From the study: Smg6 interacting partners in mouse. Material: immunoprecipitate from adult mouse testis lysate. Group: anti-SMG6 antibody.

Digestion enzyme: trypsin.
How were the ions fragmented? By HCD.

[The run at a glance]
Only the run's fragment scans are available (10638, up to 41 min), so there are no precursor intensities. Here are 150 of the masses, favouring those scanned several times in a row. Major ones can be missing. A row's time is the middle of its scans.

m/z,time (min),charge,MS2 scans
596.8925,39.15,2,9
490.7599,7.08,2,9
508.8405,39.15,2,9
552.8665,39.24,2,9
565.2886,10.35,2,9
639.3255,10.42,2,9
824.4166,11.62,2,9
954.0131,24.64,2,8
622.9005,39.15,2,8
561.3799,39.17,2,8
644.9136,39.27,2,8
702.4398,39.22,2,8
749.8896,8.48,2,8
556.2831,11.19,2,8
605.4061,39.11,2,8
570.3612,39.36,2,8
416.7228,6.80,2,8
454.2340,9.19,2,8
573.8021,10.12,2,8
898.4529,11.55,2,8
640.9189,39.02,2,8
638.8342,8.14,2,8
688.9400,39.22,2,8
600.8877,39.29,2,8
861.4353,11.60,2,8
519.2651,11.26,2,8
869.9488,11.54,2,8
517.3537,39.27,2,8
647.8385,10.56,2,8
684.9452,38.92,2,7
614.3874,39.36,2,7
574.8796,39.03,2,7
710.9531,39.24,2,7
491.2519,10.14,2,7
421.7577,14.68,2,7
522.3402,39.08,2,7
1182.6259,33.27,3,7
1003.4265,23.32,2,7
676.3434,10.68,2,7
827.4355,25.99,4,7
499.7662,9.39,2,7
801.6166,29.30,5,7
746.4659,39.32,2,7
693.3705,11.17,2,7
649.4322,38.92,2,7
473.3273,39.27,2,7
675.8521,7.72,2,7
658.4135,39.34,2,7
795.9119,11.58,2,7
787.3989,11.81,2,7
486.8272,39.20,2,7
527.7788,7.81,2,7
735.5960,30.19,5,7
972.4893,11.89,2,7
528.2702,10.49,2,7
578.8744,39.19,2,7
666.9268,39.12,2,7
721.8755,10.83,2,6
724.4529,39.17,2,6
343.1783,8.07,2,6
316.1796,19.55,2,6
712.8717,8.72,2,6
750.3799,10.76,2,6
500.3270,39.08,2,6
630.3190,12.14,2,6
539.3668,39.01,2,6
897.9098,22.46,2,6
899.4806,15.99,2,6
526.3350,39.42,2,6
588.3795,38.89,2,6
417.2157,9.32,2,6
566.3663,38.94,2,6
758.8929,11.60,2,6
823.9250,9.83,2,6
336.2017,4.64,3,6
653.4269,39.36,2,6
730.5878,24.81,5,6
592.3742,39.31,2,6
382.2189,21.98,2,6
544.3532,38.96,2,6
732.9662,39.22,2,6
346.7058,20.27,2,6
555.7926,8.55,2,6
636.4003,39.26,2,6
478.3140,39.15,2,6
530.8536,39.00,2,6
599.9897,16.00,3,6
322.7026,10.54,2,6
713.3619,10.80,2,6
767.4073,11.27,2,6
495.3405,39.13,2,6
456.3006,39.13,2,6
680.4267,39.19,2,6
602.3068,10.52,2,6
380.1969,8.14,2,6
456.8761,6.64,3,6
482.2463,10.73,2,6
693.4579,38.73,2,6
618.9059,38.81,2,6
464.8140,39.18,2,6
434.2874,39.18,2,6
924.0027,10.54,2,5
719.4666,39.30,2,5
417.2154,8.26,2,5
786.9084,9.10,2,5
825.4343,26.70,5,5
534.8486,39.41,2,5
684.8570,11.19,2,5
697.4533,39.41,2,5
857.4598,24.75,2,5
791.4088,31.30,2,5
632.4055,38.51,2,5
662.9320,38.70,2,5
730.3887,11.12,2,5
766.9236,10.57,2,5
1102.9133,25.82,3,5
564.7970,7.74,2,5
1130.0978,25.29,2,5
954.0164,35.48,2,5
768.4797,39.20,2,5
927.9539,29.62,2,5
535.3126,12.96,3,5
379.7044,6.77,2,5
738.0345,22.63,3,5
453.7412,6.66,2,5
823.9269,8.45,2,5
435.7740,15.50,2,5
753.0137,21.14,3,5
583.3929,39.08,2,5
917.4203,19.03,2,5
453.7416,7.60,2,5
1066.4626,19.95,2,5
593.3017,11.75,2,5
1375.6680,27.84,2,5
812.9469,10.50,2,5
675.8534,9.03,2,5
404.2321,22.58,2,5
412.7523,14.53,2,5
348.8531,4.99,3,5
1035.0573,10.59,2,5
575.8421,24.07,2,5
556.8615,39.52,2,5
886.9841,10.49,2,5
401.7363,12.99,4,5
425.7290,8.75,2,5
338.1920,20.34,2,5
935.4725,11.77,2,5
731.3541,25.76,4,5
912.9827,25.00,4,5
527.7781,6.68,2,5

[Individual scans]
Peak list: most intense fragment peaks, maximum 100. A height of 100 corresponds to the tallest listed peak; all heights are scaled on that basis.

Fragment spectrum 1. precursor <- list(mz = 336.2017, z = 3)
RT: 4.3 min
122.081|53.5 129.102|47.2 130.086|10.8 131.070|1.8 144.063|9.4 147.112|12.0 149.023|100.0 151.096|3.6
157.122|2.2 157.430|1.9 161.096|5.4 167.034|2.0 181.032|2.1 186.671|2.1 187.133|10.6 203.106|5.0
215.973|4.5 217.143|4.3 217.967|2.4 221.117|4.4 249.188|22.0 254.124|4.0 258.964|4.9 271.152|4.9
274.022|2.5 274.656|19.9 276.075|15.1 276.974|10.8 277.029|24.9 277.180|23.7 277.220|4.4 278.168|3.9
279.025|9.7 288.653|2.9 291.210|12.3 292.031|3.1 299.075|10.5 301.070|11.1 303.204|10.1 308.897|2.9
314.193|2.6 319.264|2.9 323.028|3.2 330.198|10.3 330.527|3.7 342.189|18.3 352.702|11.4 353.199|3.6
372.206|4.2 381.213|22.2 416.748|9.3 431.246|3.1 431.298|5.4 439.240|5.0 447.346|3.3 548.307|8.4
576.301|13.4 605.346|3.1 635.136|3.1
Peak labels:
y1-H2O: 129.102
y1-NH3: 130.086
y1: 147.112
b2-NH3: 254.124
b2: 271.152
b5++: 288.653
y3: 303.204
a3: 314.193
precursor-H2O+++: 330.198
precursor-NH3+++: 330.527
b3: 342.189
b6++: 352.702
b7-H2O++: 372.206
b7++: 381.213
y4: 431.298
b4: 439.240
a5: 548.307
b5: 576.301
Proposed sequence: NRAPHKGVK (99%)
Source protein: Spermatid nuclear transition protein 1 (Tnp1, P10856)

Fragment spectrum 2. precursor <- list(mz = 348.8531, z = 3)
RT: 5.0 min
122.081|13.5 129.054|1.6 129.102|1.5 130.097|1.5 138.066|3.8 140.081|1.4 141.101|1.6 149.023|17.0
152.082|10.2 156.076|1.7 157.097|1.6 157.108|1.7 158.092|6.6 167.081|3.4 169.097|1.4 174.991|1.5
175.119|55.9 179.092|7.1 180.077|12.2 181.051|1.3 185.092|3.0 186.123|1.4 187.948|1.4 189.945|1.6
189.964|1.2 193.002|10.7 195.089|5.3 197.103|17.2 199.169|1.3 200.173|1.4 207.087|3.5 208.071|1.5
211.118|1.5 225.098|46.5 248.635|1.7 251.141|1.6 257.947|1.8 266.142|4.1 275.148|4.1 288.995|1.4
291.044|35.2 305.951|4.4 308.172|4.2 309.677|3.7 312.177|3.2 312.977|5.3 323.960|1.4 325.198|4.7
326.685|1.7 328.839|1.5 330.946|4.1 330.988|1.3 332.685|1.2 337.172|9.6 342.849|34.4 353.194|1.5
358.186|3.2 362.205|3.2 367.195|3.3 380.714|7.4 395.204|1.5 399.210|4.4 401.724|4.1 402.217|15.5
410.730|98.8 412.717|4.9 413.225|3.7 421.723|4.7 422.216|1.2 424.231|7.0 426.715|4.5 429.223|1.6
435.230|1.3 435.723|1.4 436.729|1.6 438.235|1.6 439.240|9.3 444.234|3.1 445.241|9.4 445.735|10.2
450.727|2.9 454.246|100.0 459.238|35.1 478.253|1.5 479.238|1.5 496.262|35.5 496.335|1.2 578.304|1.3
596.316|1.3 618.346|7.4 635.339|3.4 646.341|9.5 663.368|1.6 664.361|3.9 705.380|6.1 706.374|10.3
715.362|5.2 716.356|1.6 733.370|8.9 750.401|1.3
Peak labels:
internal PA-CO: 141.101
internal SP-CO: 157.097
y1-H2O: 157.108
y1-NH3: 158.092
internal SP-H2O: 167.081
internal PA: 169.097
y1: 175.119
internal SP: 185.092
a2: 197.103
b2-H2O: 207.087
b2: 225.098
y4++: 248.635
b5-H2O++: 266.142
b5++: 275.148
y2: 312.177
internal PAR: 325.198
y5++: 326.685
precursor-H2O+++: 342.849
b7-H2O++: 358.186
y6++: 362.205
b7++: 367.195
y3: 399.210
y7-H2O++: 401.724
y7-NH3++: 402.217
y7++: 410.730
b8-H2O++: 426.715
b8++: 435.723
y8-H2O++: 445.241
y8-NH3++: 445.735
y8++: 454.246
y4-H2O: 478.253
y4-NH3: 479.238
y4: 496.262
a6: 618.346
y5-NH3: 635.339
b6: 646.341
a7: 705.380
y6-NH3: 706.374
b7-H2O: 715.362
b7: 733.370
Proposed sequence: HSPARPSHR (99%)
Source protein: Nuclear transition protein 2 (Tnp2, P11378)

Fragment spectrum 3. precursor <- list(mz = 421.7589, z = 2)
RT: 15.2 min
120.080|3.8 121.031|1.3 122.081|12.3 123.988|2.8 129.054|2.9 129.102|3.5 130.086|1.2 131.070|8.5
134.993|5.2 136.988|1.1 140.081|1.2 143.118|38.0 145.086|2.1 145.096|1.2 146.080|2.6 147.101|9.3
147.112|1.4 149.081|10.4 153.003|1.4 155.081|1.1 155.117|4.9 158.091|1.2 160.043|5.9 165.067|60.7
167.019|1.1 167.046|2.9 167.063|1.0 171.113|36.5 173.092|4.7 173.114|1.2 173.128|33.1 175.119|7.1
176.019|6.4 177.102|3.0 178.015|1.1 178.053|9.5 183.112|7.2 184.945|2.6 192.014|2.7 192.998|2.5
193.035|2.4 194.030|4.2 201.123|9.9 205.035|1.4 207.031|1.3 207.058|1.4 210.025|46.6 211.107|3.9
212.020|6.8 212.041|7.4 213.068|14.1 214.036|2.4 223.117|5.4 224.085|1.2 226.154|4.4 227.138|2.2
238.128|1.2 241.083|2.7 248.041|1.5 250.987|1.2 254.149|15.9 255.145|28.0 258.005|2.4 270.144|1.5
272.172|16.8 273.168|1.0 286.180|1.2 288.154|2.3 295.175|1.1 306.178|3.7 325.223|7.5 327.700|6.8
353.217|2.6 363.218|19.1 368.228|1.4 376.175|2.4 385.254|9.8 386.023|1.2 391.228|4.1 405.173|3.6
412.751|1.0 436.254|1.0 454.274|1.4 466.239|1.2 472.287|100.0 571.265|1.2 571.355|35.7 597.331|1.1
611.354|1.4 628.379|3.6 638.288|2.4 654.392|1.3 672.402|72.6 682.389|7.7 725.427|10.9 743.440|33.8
Peak labels:
a2: 143.118
internal AT-CO: 145.096
internal AT-H2O: 155.081
y1-NH3: 158.091
b2: 171.113
internal AT: 173.092
internal TV-CO: 173.128
y1: 175.119
internal TV-H2O: 183.112
internal TV: 201.123
b3-H2O: 254.149
y2-NH3: 255.145
internal TVS-H2O: 270.144
y2: 272.172
y5++: 286.180
internal TVS: 288.154
y6-H2O++: 327.700
b4-H2O: 353.217
y7-H2O++: 363.218
y3-NH3: 368.228
y3: 385.254
precursor-H2O++: 412.751
y4-H2O: 454.274
y4: 472.287
y6-H2O: 654.392
y6: 672.402
y7-H2O: 725.427
y7: 743.440
Proposed sequence: VATVSLPR (99%)
Source protein: Trypsin (P00761, Sus scrofa), a common contaminant

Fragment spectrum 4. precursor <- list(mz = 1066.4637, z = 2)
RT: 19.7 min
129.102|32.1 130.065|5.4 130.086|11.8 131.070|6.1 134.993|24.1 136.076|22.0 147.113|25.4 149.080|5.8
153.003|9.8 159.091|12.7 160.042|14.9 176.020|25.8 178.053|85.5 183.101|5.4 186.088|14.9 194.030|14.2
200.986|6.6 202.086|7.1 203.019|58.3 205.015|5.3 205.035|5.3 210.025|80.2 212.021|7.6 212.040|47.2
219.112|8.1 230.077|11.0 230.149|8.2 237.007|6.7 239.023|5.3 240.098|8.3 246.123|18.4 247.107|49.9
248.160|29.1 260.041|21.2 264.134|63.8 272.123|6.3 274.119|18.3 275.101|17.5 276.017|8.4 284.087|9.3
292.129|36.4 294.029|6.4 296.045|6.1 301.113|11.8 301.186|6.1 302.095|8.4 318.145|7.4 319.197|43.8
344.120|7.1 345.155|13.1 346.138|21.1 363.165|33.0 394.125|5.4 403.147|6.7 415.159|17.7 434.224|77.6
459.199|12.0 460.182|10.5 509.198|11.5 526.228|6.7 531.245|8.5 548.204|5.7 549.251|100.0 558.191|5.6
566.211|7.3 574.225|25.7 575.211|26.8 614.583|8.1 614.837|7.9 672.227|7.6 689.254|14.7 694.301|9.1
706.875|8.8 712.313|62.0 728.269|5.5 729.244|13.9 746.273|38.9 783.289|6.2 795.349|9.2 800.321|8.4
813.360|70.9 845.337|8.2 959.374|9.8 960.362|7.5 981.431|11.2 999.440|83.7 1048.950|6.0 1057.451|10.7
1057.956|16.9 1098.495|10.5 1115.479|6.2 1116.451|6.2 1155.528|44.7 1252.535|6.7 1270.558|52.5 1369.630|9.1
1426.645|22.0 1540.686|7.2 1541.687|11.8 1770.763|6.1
Peak labels:
y1-H2O: 129.102
y1-NH3: 130.086
imm Y: 136.076
y1: 147.113
imm W: 159.091
internal AN: 186.088
internal ND: 230.077
y2-H2O: 230.149
y2: 248.160
a2: 264.134
internal GVD: 272.123
b2-H2O: 274.119
b2-NH3: 275.101
b2: 292.129
internal AND: 301.113
y3-H2O: 301.186
internal DDA: 302.095
y3: 319.197
internal NDN: 344.120
b3-H2O: 345.155
b3-NH3: 346.138
b3: 363.165
internal YDD: 394.125
internal DDAT: 403.147
internal ANDN: 415.159
y4: 434.224
b4-H2O: 459.199
b4-NH3: 460.182
y5-H2O: 531.245
y5: 549.251
b5-H2O: 574.225
b5-NH3: 575.211
b6-NH3: 689.254
y6-H2O: 694.301
y6: 712.313
b7-NH3: 746.273
y7-H2O: 795.349
y7: 813.360
b8-NH3: 845.337
b9-NH3: 960.362
y8-H2O: 981.431
y8: 999.440
precursor-H2O++: 1057.451
precursor-NH3++: 1057.956
b11-H2O: 1115.479
b11-NH3: 1116.451
y10: 1155.528
y11-H2O: 1252.535
y11: 1270.558
y12: 1369.630
y13: 1426.645
y14: 1540.686
y14 M+1: 1541.687
Proposed sequence: QYANDNGVDGVWTYDDATK (99%)
Source protein: Immunoglobulin G-binding protein G (spg, P06654, Streptococcus sp.), a common contaminant

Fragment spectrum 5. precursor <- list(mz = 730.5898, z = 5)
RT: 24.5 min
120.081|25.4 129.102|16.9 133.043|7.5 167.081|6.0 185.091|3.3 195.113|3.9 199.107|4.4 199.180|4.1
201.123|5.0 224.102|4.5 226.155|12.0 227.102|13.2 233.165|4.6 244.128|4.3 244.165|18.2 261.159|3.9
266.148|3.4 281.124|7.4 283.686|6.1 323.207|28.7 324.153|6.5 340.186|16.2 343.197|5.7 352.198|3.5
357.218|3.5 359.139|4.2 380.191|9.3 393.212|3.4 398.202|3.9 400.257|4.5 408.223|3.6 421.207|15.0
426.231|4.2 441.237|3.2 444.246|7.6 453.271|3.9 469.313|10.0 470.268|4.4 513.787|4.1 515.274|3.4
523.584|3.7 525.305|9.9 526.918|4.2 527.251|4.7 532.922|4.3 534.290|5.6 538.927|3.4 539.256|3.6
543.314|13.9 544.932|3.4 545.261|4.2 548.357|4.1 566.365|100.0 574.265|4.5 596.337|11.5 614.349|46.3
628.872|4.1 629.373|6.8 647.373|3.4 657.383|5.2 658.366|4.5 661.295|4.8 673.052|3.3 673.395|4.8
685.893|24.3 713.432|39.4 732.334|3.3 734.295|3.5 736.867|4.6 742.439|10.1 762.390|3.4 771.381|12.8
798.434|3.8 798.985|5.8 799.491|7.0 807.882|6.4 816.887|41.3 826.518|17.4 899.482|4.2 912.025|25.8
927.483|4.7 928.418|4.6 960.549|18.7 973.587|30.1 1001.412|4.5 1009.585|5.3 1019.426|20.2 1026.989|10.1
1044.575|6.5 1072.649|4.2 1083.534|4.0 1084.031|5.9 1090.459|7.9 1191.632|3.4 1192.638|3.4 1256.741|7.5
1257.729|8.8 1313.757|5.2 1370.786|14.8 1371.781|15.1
Peak labels:
imm F: 120.081
y1-H2O: 129.102
imm C(cam): 133.043
internal PS-H2O: 167.081
internal PS: 185.091
internal PP: 195.113
internal PT: 199.107
internal TV: 201.123
y2-H2O: 226.155
internal PE: 227.102
internal FI-CO: 233.165
internal DK: 244.128
y2: 244.165
internal FI: 261.159
y5++: 283.686
internal PPK: 323.207
internal PPE: 324.153
internal PEL: 340.186
b3: 343.197
y6++: 357.218
internal PTC[+57.0215]: 359.139
internal KTVA: 400.257
internal PPPE: 421.207
b4-H2O: 426.231
b9-H2O++: 441.237
b4: 444.246
internal PELL: 453.271
y4: 469.313
b5-H2O: 525.305
internal PPPEL: 534.290
b5: 543.314
b15+++: 544.932
b15+++ M+1: 545.261
y5: 566.365
b6-H2O: 596.337
b6: 614.349
y11++: 628.872
internal PPPELL: 647.373
y12++: 657.383
internal PSTC[+57.0215]SK: 661.295
y19+++: 673.052
y13++: 685.893
y6: 713.432
b14++: 736.867
y14++: 742.439
b8: 798.434
y15++: 798.985
y15++ M+1: 799.491
b15-H2O++: 807.882
b15++: 816.887
y7: 826.518
b9: 899.482
y17++: 912.025
y18++: 960.549
y8: 973.587
b19++: 1026.989
y9: 1072.649
b20++: 1083.534
b20++ M+1: 1084.031
y11: 1256.741
y12: 1313.757
y13: 1370.786
y13 M+1: 1371.781
Proposed sequence: VDKTVAPSTC[+57.0215]SKPTC[+57.0215]PPPELLGGPSVFIFPPKPK (99%)

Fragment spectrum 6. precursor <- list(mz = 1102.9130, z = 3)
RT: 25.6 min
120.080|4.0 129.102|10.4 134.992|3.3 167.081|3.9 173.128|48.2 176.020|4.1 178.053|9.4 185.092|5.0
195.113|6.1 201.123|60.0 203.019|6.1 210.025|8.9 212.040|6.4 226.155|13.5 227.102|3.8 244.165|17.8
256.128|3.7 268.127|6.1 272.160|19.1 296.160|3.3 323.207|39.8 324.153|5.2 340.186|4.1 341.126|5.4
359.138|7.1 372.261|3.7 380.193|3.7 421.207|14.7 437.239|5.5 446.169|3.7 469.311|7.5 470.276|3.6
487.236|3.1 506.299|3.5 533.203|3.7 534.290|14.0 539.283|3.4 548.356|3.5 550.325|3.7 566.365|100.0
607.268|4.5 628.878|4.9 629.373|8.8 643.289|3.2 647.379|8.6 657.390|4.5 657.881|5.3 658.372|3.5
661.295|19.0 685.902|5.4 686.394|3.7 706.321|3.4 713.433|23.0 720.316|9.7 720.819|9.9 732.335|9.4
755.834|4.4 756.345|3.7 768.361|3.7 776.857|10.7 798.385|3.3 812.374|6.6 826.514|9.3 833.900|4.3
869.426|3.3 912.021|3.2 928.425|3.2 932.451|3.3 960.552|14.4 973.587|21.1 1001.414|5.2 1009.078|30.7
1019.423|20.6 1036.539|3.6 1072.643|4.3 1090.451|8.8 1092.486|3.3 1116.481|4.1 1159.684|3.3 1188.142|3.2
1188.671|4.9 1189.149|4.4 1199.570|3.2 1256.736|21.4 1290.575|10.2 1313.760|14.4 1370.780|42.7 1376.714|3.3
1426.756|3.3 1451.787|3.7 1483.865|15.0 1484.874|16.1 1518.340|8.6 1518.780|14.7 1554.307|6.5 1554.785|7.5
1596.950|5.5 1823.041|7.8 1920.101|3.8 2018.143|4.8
Compared with scan 5, this peptide measures about 342.20 Da lighter. Shared peaks include scan 5's y9, y11, y11++, y12, y12++, y13, y17++ and y18++. Shifted by that mass: scan 5's b5 to 201.123 (b2 here), b6 to 272.160 (b3 here).
Peak labels:
imm F: 120.080
y1-H2O: 129.102
internal PS-H2O: 167.081
a2: 173.128
internal PS: 185.092
internal PP: 195.113
b2: 201.123
y2-H2O: 226.155
internal PE: 227.102
y2: 244.165
internal APS: 256.128
b3: 272.160
internal PPK: 323.207
internal PPE: 324.153
internal PEL: 340.186
internal PTC[+57.0215]-H2O: 341.126
internal PTC[+57.0215]: 359.138
y3: 372.261
internal PPPE: 421.207
internal PPEL: 437.239
internal PSTC[+57.0215]: 446.169
y4: 469.311
internal FPPK: 470.276
internal KPTC[+57.0215]: 487.236
internal PSTC[+57.0215]S: 533.203
internal PPPEL: 534.290
b6-H2O: 539.283
internal PPELL: 550.325
y5: 566.365
y11++: 628.878
internal PPPELL: 647.379
y12++: 657.390
internal PSTC[+57.0215]SK: 661.295
y6: 713.433
y7: 826.514
y17++: 912.021
b9: 932.451
y18++: 960.552
y8: 973.587
y19++: 1009.078
y9: 1072.643
y10: 1159.684
y22++: 1188.142
y11: 1256.736
b12: 1290.575
y12: 1313.760
y13: 1370.780
y14: 1483.865
y14 M+1: 1484.874
y15: 1596.950
y17: 1823.041
y18: 1920.101
Proposed sequence: TVAPSTC[+57.0215]SKPTC[+57.0215]PPPELLGGPSVFIFPPKPK (99%)

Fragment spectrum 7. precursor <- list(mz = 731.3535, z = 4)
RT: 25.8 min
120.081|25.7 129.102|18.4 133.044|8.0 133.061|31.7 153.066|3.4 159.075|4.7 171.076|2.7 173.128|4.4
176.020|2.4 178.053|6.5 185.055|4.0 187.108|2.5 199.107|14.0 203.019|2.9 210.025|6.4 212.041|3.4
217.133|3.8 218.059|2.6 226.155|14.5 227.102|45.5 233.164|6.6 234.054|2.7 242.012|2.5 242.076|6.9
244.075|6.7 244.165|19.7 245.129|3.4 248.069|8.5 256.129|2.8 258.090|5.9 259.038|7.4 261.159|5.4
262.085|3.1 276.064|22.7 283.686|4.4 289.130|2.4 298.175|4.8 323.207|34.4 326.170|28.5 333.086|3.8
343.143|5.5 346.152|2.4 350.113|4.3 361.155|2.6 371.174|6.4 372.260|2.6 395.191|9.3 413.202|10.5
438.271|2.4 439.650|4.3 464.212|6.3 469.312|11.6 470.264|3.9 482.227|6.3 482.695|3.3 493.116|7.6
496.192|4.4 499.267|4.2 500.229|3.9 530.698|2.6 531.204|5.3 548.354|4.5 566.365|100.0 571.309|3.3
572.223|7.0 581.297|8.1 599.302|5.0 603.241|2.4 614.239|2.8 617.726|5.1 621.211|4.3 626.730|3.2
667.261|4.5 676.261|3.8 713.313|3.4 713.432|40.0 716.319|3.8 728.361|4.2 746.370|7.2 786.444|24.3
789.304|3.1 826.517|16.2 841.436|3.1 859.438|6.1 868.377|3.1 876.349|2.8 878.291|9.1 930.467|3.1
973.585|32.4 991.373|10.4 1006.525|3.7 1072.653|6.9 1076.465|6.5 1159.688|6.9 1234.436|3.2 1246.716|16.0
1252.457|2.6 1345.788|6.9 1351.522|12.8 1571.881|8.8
Peak labels:
imm F: 120.081
y1-H2O: 129.102
imm C(cam): 133.044
internal VS: 187.108
internal PE-CO: 199.107
internal FP-CO: 217.133
internal C[+57.0215]G: 218.059
y2-H2O: 226.155
internal PE: 227.102
internal FI-CO: 233.164
internal C[+57.0215]T-H2O: 244.075
y2: 244.165
internal FP: 245.129
a2: 248.069
internal PC[+57.0215]: 258.090
internal FI: 261.159
internal C[+57.0215]T: 262.085
b2: 276.064
y5++: 283.686
internal C[+57.0215]K: 289.130
internal TVP: 298.175
internal PPK: 323.207
internal VPE: 326.170
b3: 333.086
internal C[+57.0215]TV-H2O: 343.143
internal GC[+57.0215]K: 346.152
internal C[+57.0215]TV: 361.155
internal PC[+57.0215]I: 371.174
y3: 372.260
internal PEVS: 413.202
b7++: 439.650
y4: 469.312
b4: 493.116
b8++: 496.192
internal KPC[+57.0215]I: 499.267
internal PC[+57.0215]IC[+57.0215]: 531.204
y5: 566.365
internal PEVSSV: 599.302
b10-H2O++: 617.726
b5: 621.211
b10++: 626.730
b11-H2O++: 667.261
b11++: 676.261
y6: 713.432
y14++: 786.444
y7: 826.517
b7: 878.291
y8: 973.585
b8: 991.373
y9: 1072.653
y10: 1159.688
b10-H2O: 1234.436
y11: 1246.716
b10: 1252.457
y12: 1345.788
b11: 1351.522
y14: 1571.881
Proposed sequence: DC[+57.0215]GC[+57.0215]KPC[+57.0215]IC[+57.0215]TVPEVSSVFIFPPKPK (99%)
Source protein: Ig gamma-1 chain C region, membrane-bound form (Ighg1, P01869)

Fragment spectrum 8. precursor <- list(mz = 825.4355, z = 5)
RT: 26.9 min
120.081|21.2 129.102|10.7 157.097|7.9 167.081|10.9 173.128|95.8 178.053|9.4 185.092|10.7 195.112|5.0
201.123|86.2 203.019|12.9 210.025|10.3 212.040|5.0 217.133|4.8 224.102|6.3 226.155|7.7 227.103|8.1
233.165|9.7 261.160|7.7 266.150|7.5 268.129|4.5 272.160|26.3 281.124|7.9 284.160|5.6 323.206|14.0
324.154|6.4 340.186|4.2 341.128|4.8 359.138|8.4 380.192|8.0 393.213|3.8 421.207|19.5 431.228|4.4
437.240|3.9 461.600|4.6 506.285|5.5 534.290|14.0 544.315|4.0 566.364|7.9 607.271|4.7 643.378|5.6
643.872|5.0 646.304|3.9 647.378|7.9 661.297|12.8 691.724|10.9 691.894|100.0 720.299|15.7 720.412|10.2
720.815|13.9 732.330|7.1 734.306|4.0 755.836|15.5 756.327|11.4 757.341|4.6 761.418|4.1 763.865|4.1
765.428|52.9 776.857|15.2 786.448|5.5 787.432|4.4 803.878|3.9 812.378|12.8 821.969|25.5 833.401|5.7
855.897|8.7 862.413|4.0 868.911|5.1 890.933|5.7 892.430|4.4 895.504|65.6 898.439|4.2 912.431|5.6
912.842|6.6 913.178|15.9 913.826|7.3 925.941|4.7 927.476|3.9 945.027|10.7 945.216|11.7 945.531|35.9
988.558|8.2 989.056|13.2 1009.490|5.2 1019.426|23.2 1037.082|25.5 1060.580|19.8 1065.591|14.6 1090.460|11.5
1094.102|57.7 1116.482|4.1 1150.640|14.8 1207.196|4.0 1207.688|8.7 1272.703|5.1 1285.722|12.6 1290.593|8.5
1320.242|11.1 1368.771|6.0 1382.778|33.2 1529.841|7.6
Relative to scan 6, the neutral mass is about 816.42 Da heavier. Recurring here: scan 6's b2, b3 and b12. Moved by the same mass, divided by the ion's charge: scan 6's y2 to 1060.580 (y9 here), y4 to 1285.722 (y11 here), y5 to 1382.778 (y12 here), y6 to 1529.841 (y13 here), y11++ to 1037.082 (y18++ here).
Peak labels:
imm F: 120.081
internal PS-CO: 157.097
internal PS-H2O: 167.081
a2: 173.128
internal PS: 185.092
internal PP: 195.112
b2: 201.123
internal KP: 226.155
internal PE: 227.103
internal FI-CO: 233.165
internal FI: 261.160
internal PSV-H2O: 266.150
b3: 272.160
internal PSV: 284.160
internal PPK: 323.206
internal PPE: 324.154
internal PEL: 340.186
internal PTC[+57.0215]-H2O: 341.128
internal PTC[+57.0215]: 359.138
internal PPPE: 421.207
internal PSVF: 431.228
internal PPEL: 437.240
y12+++: 461.600
y4: 506.285
internal PPPEL: 534.290
internal PSVFI: 544.315
y11++: 643.378
internal PPPELL: 647.378
internal PSTC[+57.0215]SK: 661.297
y18+++: 691.724
y12++: 691.894
y6: 720.412
y13++: 765.428
y14++: 821.969
b16++: 855.897
y15++: 895.504
b17++: 912.431
y25+++: 912.842
y25+++ M+1: 913.178
y16++: 945.027
y8-H2O: 945.531
y17++: 988.558
y17++ M+1: 989.056
y18++: 1037.082
y9: 1060.580
y19++: 1065.591
y20++: 1094.102
y21++: 1150.640
y22++: 1207.196
y22++ M+1: 1207.688
y11: 1285.722
b12: 1290.593
y24++: 1320.242
y25++: 1368.771
y12: 1382.778
y13: 1529.841
Proposed sequence: TVAPSTC[+57.0215]SKPTC[+57.0215]PPPELLGGPSVFIFPPKPKDTLMISR (99%)

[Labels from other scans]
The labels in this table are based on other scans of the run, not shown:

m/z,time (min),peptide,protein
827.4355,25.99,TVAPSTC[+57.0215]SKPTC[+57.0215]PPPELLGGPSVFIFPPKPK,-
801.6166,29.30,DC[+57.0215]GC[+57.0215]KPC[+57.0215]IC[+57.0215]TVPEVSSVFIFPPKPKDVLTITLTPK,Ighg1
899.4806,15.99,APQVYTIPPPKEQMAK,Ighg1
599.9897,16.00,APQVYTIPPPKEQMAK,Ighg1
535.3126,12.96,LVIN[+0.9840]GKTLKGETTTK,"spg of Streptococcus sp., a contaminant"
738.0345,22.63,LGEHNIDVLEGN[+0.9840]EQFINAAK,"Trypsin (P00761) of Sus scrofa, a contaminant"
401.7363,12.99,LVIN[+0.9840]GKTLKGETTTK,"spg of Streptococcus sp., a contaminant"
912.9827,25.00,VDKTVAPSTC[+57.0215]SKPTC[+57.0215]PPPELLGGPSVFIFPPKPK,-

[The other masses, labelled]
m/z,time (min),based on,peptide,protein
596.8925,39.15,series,"probably a PEG-type polymer or detergent, in a series with steps of C2H4O",-
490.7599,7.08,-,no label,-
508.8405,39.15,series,"probably a PEG-type polymer or detergent, in a series with steps of C2H4O",-
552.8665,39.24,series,"probably a PEG-type polymer or detergent, in a series with steps of C2H4O",-
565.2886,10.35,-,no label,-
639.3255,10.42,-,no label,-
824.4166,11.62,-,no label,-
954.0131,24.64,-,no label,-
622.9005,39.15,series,"probably a PEG-type polymer or detergent, in a series with steps of C2H4O",-
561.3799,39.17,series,"probably a PEG-type polymer or detergent, in a series with steps of C2H4O",-
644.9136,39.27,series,"probably a PEG-type polymer or detergent, in a series with steps of C2H4O",-
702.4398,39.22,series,"probably a PEG-type polymer or detergent, in a series with steps of C2H4O",-
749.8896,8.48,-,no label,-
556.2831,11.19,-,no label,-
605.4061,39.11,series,"probably a PEG-type polymer or detergent, in a series with steps of C2H4O",-
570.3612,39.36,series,"probably a PEG-type polymer or detergent, in a series with steps of C2H4O",-
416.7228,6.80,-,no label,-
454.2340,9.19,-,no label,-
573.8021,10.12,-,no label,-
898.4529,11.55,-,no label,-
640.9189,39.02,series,"probably a PEG-type polymer or detergent, in a series with steps of C2H4O",-
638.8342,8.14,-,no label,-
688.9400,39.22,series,"probably a PEG-type polymer or detergent, in a series with steps of C2H4O",-
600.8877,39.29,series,"probably a PEG-type polymer or detergent, in a series with steps of C2H4O",-
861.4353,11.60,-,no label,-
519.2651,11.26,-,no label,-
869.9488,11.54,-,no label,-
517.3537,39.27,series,"probably a PEG-type polymer or detergent, in a series with steps of C2H4O",-
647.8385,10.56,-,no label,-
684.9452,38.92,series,"probably a PEG-type polymer or detergent, in a series with steps of C2H4O",-
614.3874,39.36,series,"probably a PEG-type polymer or detergent, in a series with steps of C2H4O",-
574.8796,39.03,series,"probably a PEG-type polymer or detergent, in a series with steps of C2H4O",-
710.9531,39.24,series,"probably a PEG-type polymer or detergent, in a series with steps of C2H4O",-
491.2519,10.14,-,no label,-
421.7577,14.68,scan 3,VATVSLPR,"Trypsin (P00761) of Sus scrofa, a contaminant"
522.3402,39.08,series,"probably a PEG-type polymer or detergent, in a series with steps of C2H4O",-
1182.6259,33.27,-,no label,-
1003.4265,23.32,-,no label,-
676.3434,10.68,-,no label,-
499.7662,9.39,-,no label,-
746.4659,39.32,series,"probably a PEG-type polymer or detergent, in a series with steps of C2H4O",-
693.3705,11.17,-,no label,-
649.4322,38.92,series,"probably a PEG-type polymer or detergent, in a series with steps of C2H4O",-
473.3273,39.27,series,"probably a PEG-type polymer or detergent, in a series with steps of C2H4O",-
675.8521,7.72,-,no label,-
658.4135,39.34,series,"probably a PEG-type polymer or detergent, in a series with steps of C2H4O",-
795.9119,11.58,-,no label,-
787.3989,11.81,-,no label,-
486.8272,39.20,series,"probably a PEG-type polymer or detergent, in a series with steps of C2H4O",-
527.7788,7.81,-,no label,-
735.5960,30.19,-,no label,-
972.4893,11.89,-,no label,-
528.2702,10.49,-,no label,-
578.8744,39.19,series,"probably a PEG-type polymer or detergent, in a series with steps of C2H4O",-
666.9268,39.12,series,"probably a PEG-type polymer or detergent, in a series with steps of C2H4O",-
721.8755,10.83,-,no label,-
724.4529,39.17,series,"probably a PEG-type polymer or detergent, in a series with steps of C2H4O",-
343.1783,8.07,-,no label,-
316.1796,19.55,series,"probably a PEG-type polymer or detergent, in a series with steps of C2H4O",-
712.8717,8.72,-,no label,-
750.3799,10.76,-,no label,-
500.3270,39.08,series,"probably a PEG-type polymer or detergent, in a series with steps of C2H4O",-
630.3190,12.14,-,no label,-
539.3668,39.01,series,"probably a PEG-type polymer or detergent, in a series with steps of C2H4O",-
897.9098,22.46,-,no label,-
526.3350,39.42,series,"probably a PEG-type polymer or detergent, in a series with steps of C2H4O",-
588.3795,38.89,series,"probably a PEG-type polymer or detergent, in a series with steps of C2H4O",-
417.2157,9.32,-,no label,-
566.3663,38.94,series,"probably a PEG-type polymer or detergent, in a series with steps of C2H4O",-
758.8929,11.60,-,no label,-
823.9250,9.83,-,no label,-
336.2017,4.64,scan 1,NRAPHKGVK,Tnp1
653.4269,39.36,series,"probably a PEG-type polymer or detergent, in a series with steps of C2H4O",-
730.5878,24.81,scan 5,VDKTVAPSTC[+57.0215]SKPTC[+57.0215]PPPELLGGPSVFIFPPKPK,-
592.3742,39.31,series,"probably a PEG-type polymer or detergent, in a series with steps of C2H4O",-
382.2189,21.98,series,"probably a PEG-type polymer or detergent, in a series with steps of C2H4O",-
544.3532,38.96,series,"probably a PEG-type polymer or detergent, in a series with steps of C2H4O",-
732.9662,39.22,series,"probably a PEG-type polymer or detergent, in a series with steps of C2H4O",-
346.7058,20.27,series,"probably a PEG-type polymer or detergent, in a series with steps of C2H4O",-
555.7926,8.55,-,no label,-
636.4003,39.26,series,"probably a PEG-type polymer or detergent, in a series with steps of C2H4O",-
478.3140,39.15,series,"probably a PEG-type polymer or detergent, in a series with steps of C2H4O",-
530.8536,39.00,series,"probably a PEG-type polymer or detergent, in a series with steps of C2H4O",-
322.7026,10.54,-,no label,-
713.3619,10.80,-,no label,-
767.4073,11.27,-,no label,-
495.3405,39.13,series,"probably a PEG-type polymer or detergent, in a series with steps of C2H4O",-
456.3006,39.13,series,"probably a PEG-type polymer or detergent, in a series with steps of C2H4O",-
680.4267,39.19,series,"probably a PEG-type polymer or detergent, in a series with steps of C2H4O",-
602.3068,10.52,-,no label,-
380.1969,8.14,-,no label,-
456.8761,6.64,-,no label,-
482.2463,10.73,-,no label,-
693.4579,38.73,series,"probably a PEG-type polymer or detergent, in a series with steps of C2H4O",-
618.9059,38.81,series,"probably a PEG-type polymer or detergent, in a series with steps of C2H4O",-
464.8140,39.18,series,"probably a PEG-type polymer or detergent, in a series with steps of C2H4O",-
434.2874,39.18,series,"probably a PEG-type polymer or detergent, in a series with steps of C2H4O",-
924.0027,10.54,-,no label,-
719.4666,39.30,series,"probably a PEG-type polymer or detergent, in a series with steps of C2H4O",-
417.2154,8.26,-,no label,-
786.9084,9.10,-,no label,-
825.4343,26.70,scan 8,TVAPSTC[+57.0215]SKPTC[+57.0215]PPPELLGGPSVFIFPPKPKDTLMISR,-
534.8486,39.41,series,"probably a PEG-type polymer or detergent, in a series with steps of C2H4O",-
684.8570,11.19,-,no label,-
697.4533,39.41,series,"probably a PEG-type polymer or detergent, in a series with steps of C2H4O",-
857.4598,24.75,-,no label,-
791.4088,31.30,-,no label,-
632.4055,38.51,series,"probably a PEG-type polymer or detergent, in a series with steps of C2H4O",-
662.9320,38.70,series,"probably a PEG-type polymer or detergent, in a series with steps of C2H4O",-
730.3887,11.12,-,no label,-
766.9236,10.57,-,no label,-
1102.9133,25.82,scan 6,TVAPSTC[+57.0215]SKPTC[+57.0215]PPPELLGGPSVFIFPPKPK,-
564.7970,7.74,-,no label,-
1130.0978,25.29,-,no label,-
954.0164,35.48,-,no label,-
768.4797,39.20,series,"probably a PEG-type polymer or detergent, in a series with steps of C2H4O",-
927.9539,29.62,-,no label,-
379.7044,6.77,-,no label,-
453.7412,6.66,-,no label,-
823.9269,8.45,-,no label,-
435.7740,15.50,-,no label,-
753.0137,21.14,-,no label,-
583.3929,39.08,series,"probably a PEG-type polymer or detergent, in a series with steps of C2H4O",-
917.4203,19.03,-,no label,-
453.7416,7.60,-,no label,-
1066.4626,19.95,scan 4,QYANDNGVDGVWTYDDATK,"spg of Streptococcus sp., a contaminant"
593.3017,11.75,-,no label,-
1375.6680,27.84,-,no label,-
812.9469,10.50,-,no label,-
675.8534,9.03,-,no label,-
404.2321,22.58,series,"probably a PEG-type polymer or detergent, in a series with steps of C2H4O",-
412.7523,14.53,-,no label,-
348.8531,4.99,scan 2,HSPARPSHR,Tnp2
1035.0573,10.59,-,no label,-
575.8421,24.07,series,"probably a PEG-type polymer or detergent, in a series with steps of C2H4O",-
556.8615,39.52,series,"probably a PEG-type polymer or detergent, in a series with steps of C2H4O",-
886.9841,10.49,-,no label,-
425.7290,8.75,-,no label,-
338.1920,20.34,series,"probably a PEG-type polymer or detergent, in a series with steps of C2H4O",-
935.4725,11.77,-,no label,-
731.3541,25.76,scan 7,DC[+57.0215]GC[+57.0215]KPC[+57.0215]IC[+57.0215]TVPEVSSVFIFPPKPK,Ighg1
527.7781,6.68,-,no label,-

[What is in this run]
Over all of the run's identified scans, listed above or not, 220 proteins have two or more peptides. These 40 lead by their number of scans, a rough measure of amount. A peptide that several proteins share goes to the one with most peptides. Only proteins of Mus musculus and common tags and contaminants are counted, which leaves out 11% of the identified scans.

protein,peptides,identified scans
"Immunoglobulin G-binding protein G (spg, P06654, Streptococcus sp.), a common contaminant",42,186
"Ig gamma-1 chain C region, membrane-bound form (Ighg1, P01869)",27,166
"Trypsin (P00761, Sus scrofa), a common contaminant",13,140
"Telomerase-binding protein EST1A (Smg6, P61406)",69,105
"Myosin-11 (Myh11, O08638)",45,58
"Albumin (ALB, P02769, Bos taurus), a common contaminant",36,53
Anti-colorectal carcinoma light chain (Q7TS98),21,53
"Heat shock-related 70 kDa protein 2 (Hspa2, P17156)",28,47
"Nucleophosmin (Npm1, Q61937)",20,46
"Polyadenylate-binding protein 1 (Pabpc1, P29341)",26,36
"Actin, cytoplasmic 2 (Actg1, P63260)",21,36
"Zinc finger protein with KRAB and SCAN domains 3 (Zkscan3, Q91VW9)",21,35
"Progranulin (Grn, P28798)",17,34
"Y-box-binding protein 2 (Ybx2, Q9Z2C8)",20,32
"Large ribosomal subunit protein uL4 (Rpl4, Q9D8E6)",22,30
"La-related protein 7 (Larp7, Q05CL8)",24,29
"Protein PRRC2A (Prrc2a, Q7TSC1)",22,29
"Keratin, type II cytoskeletal 1 (KRT1, P04264, Homo sapiens), a common contaminant",18,28
"RNA-binding protein FXR1 (Fxr1, Q61584)",18,25
"Tubulin beta-4B chain (Tubb4b, P68372)",13,24
"Heterogeneous nuclear ribonucleoprotein M (Hnrnpm, Q9D0E1)",17,21
"Large ribosomal subunit protein uL3 (Rpl3, P27659)",17,21
"Y-box-binding protein 3 (Ybx3, Q9JKB3)",13,21
"Keratin, type I cytoskeletal 10 (KRT10, P13645, Homo sapiens), a common contaminant",14,20
"Piwi-like protein 1 (Piwil1, Q9JMB7)",17,19
"Small ribosomal subunit protein eS6 (Rps6, P62754)",9,18
"40S ribosomal protein S4 (Rps4l, Q3V1Z5)",11,17
"Small ribosomal subunit protein eS1 (Rps3a, P97351)",12,16
"Protein CASC3 (Casc3, Q8K3W3)",11,15
"Histone H1.1 (H1-1, P43275)",10,15
"Small ribosomal subunit protein eS8 (Rps8, P62242)",9,15
"Large ribosomal subunit protein eL6 (Rpl6, P47911)",12,14
"Large ribosomal subunit protein eL19 (Rpl19, P84099)",11,14
"Histone H1t (H1-6, Q07133)",8,14
"Elongation factor 1-alpha 1 (Eef1a1, P10126)",10,13
"Large ribosomal subunit protein eL20 (Rpl18a, P62717)",10,13
"Vimentin (Vim, P20152)",10,13
"Large ribosomal subunit protein uL5 (Rpl11, Q9CXW4)",10,13
"MAb 110 heavy chain (HC, A0A0F7QZE4)",9,13
"Large ribosomal subunit protein eL14 (Rpl14, Q9CR57)",8,13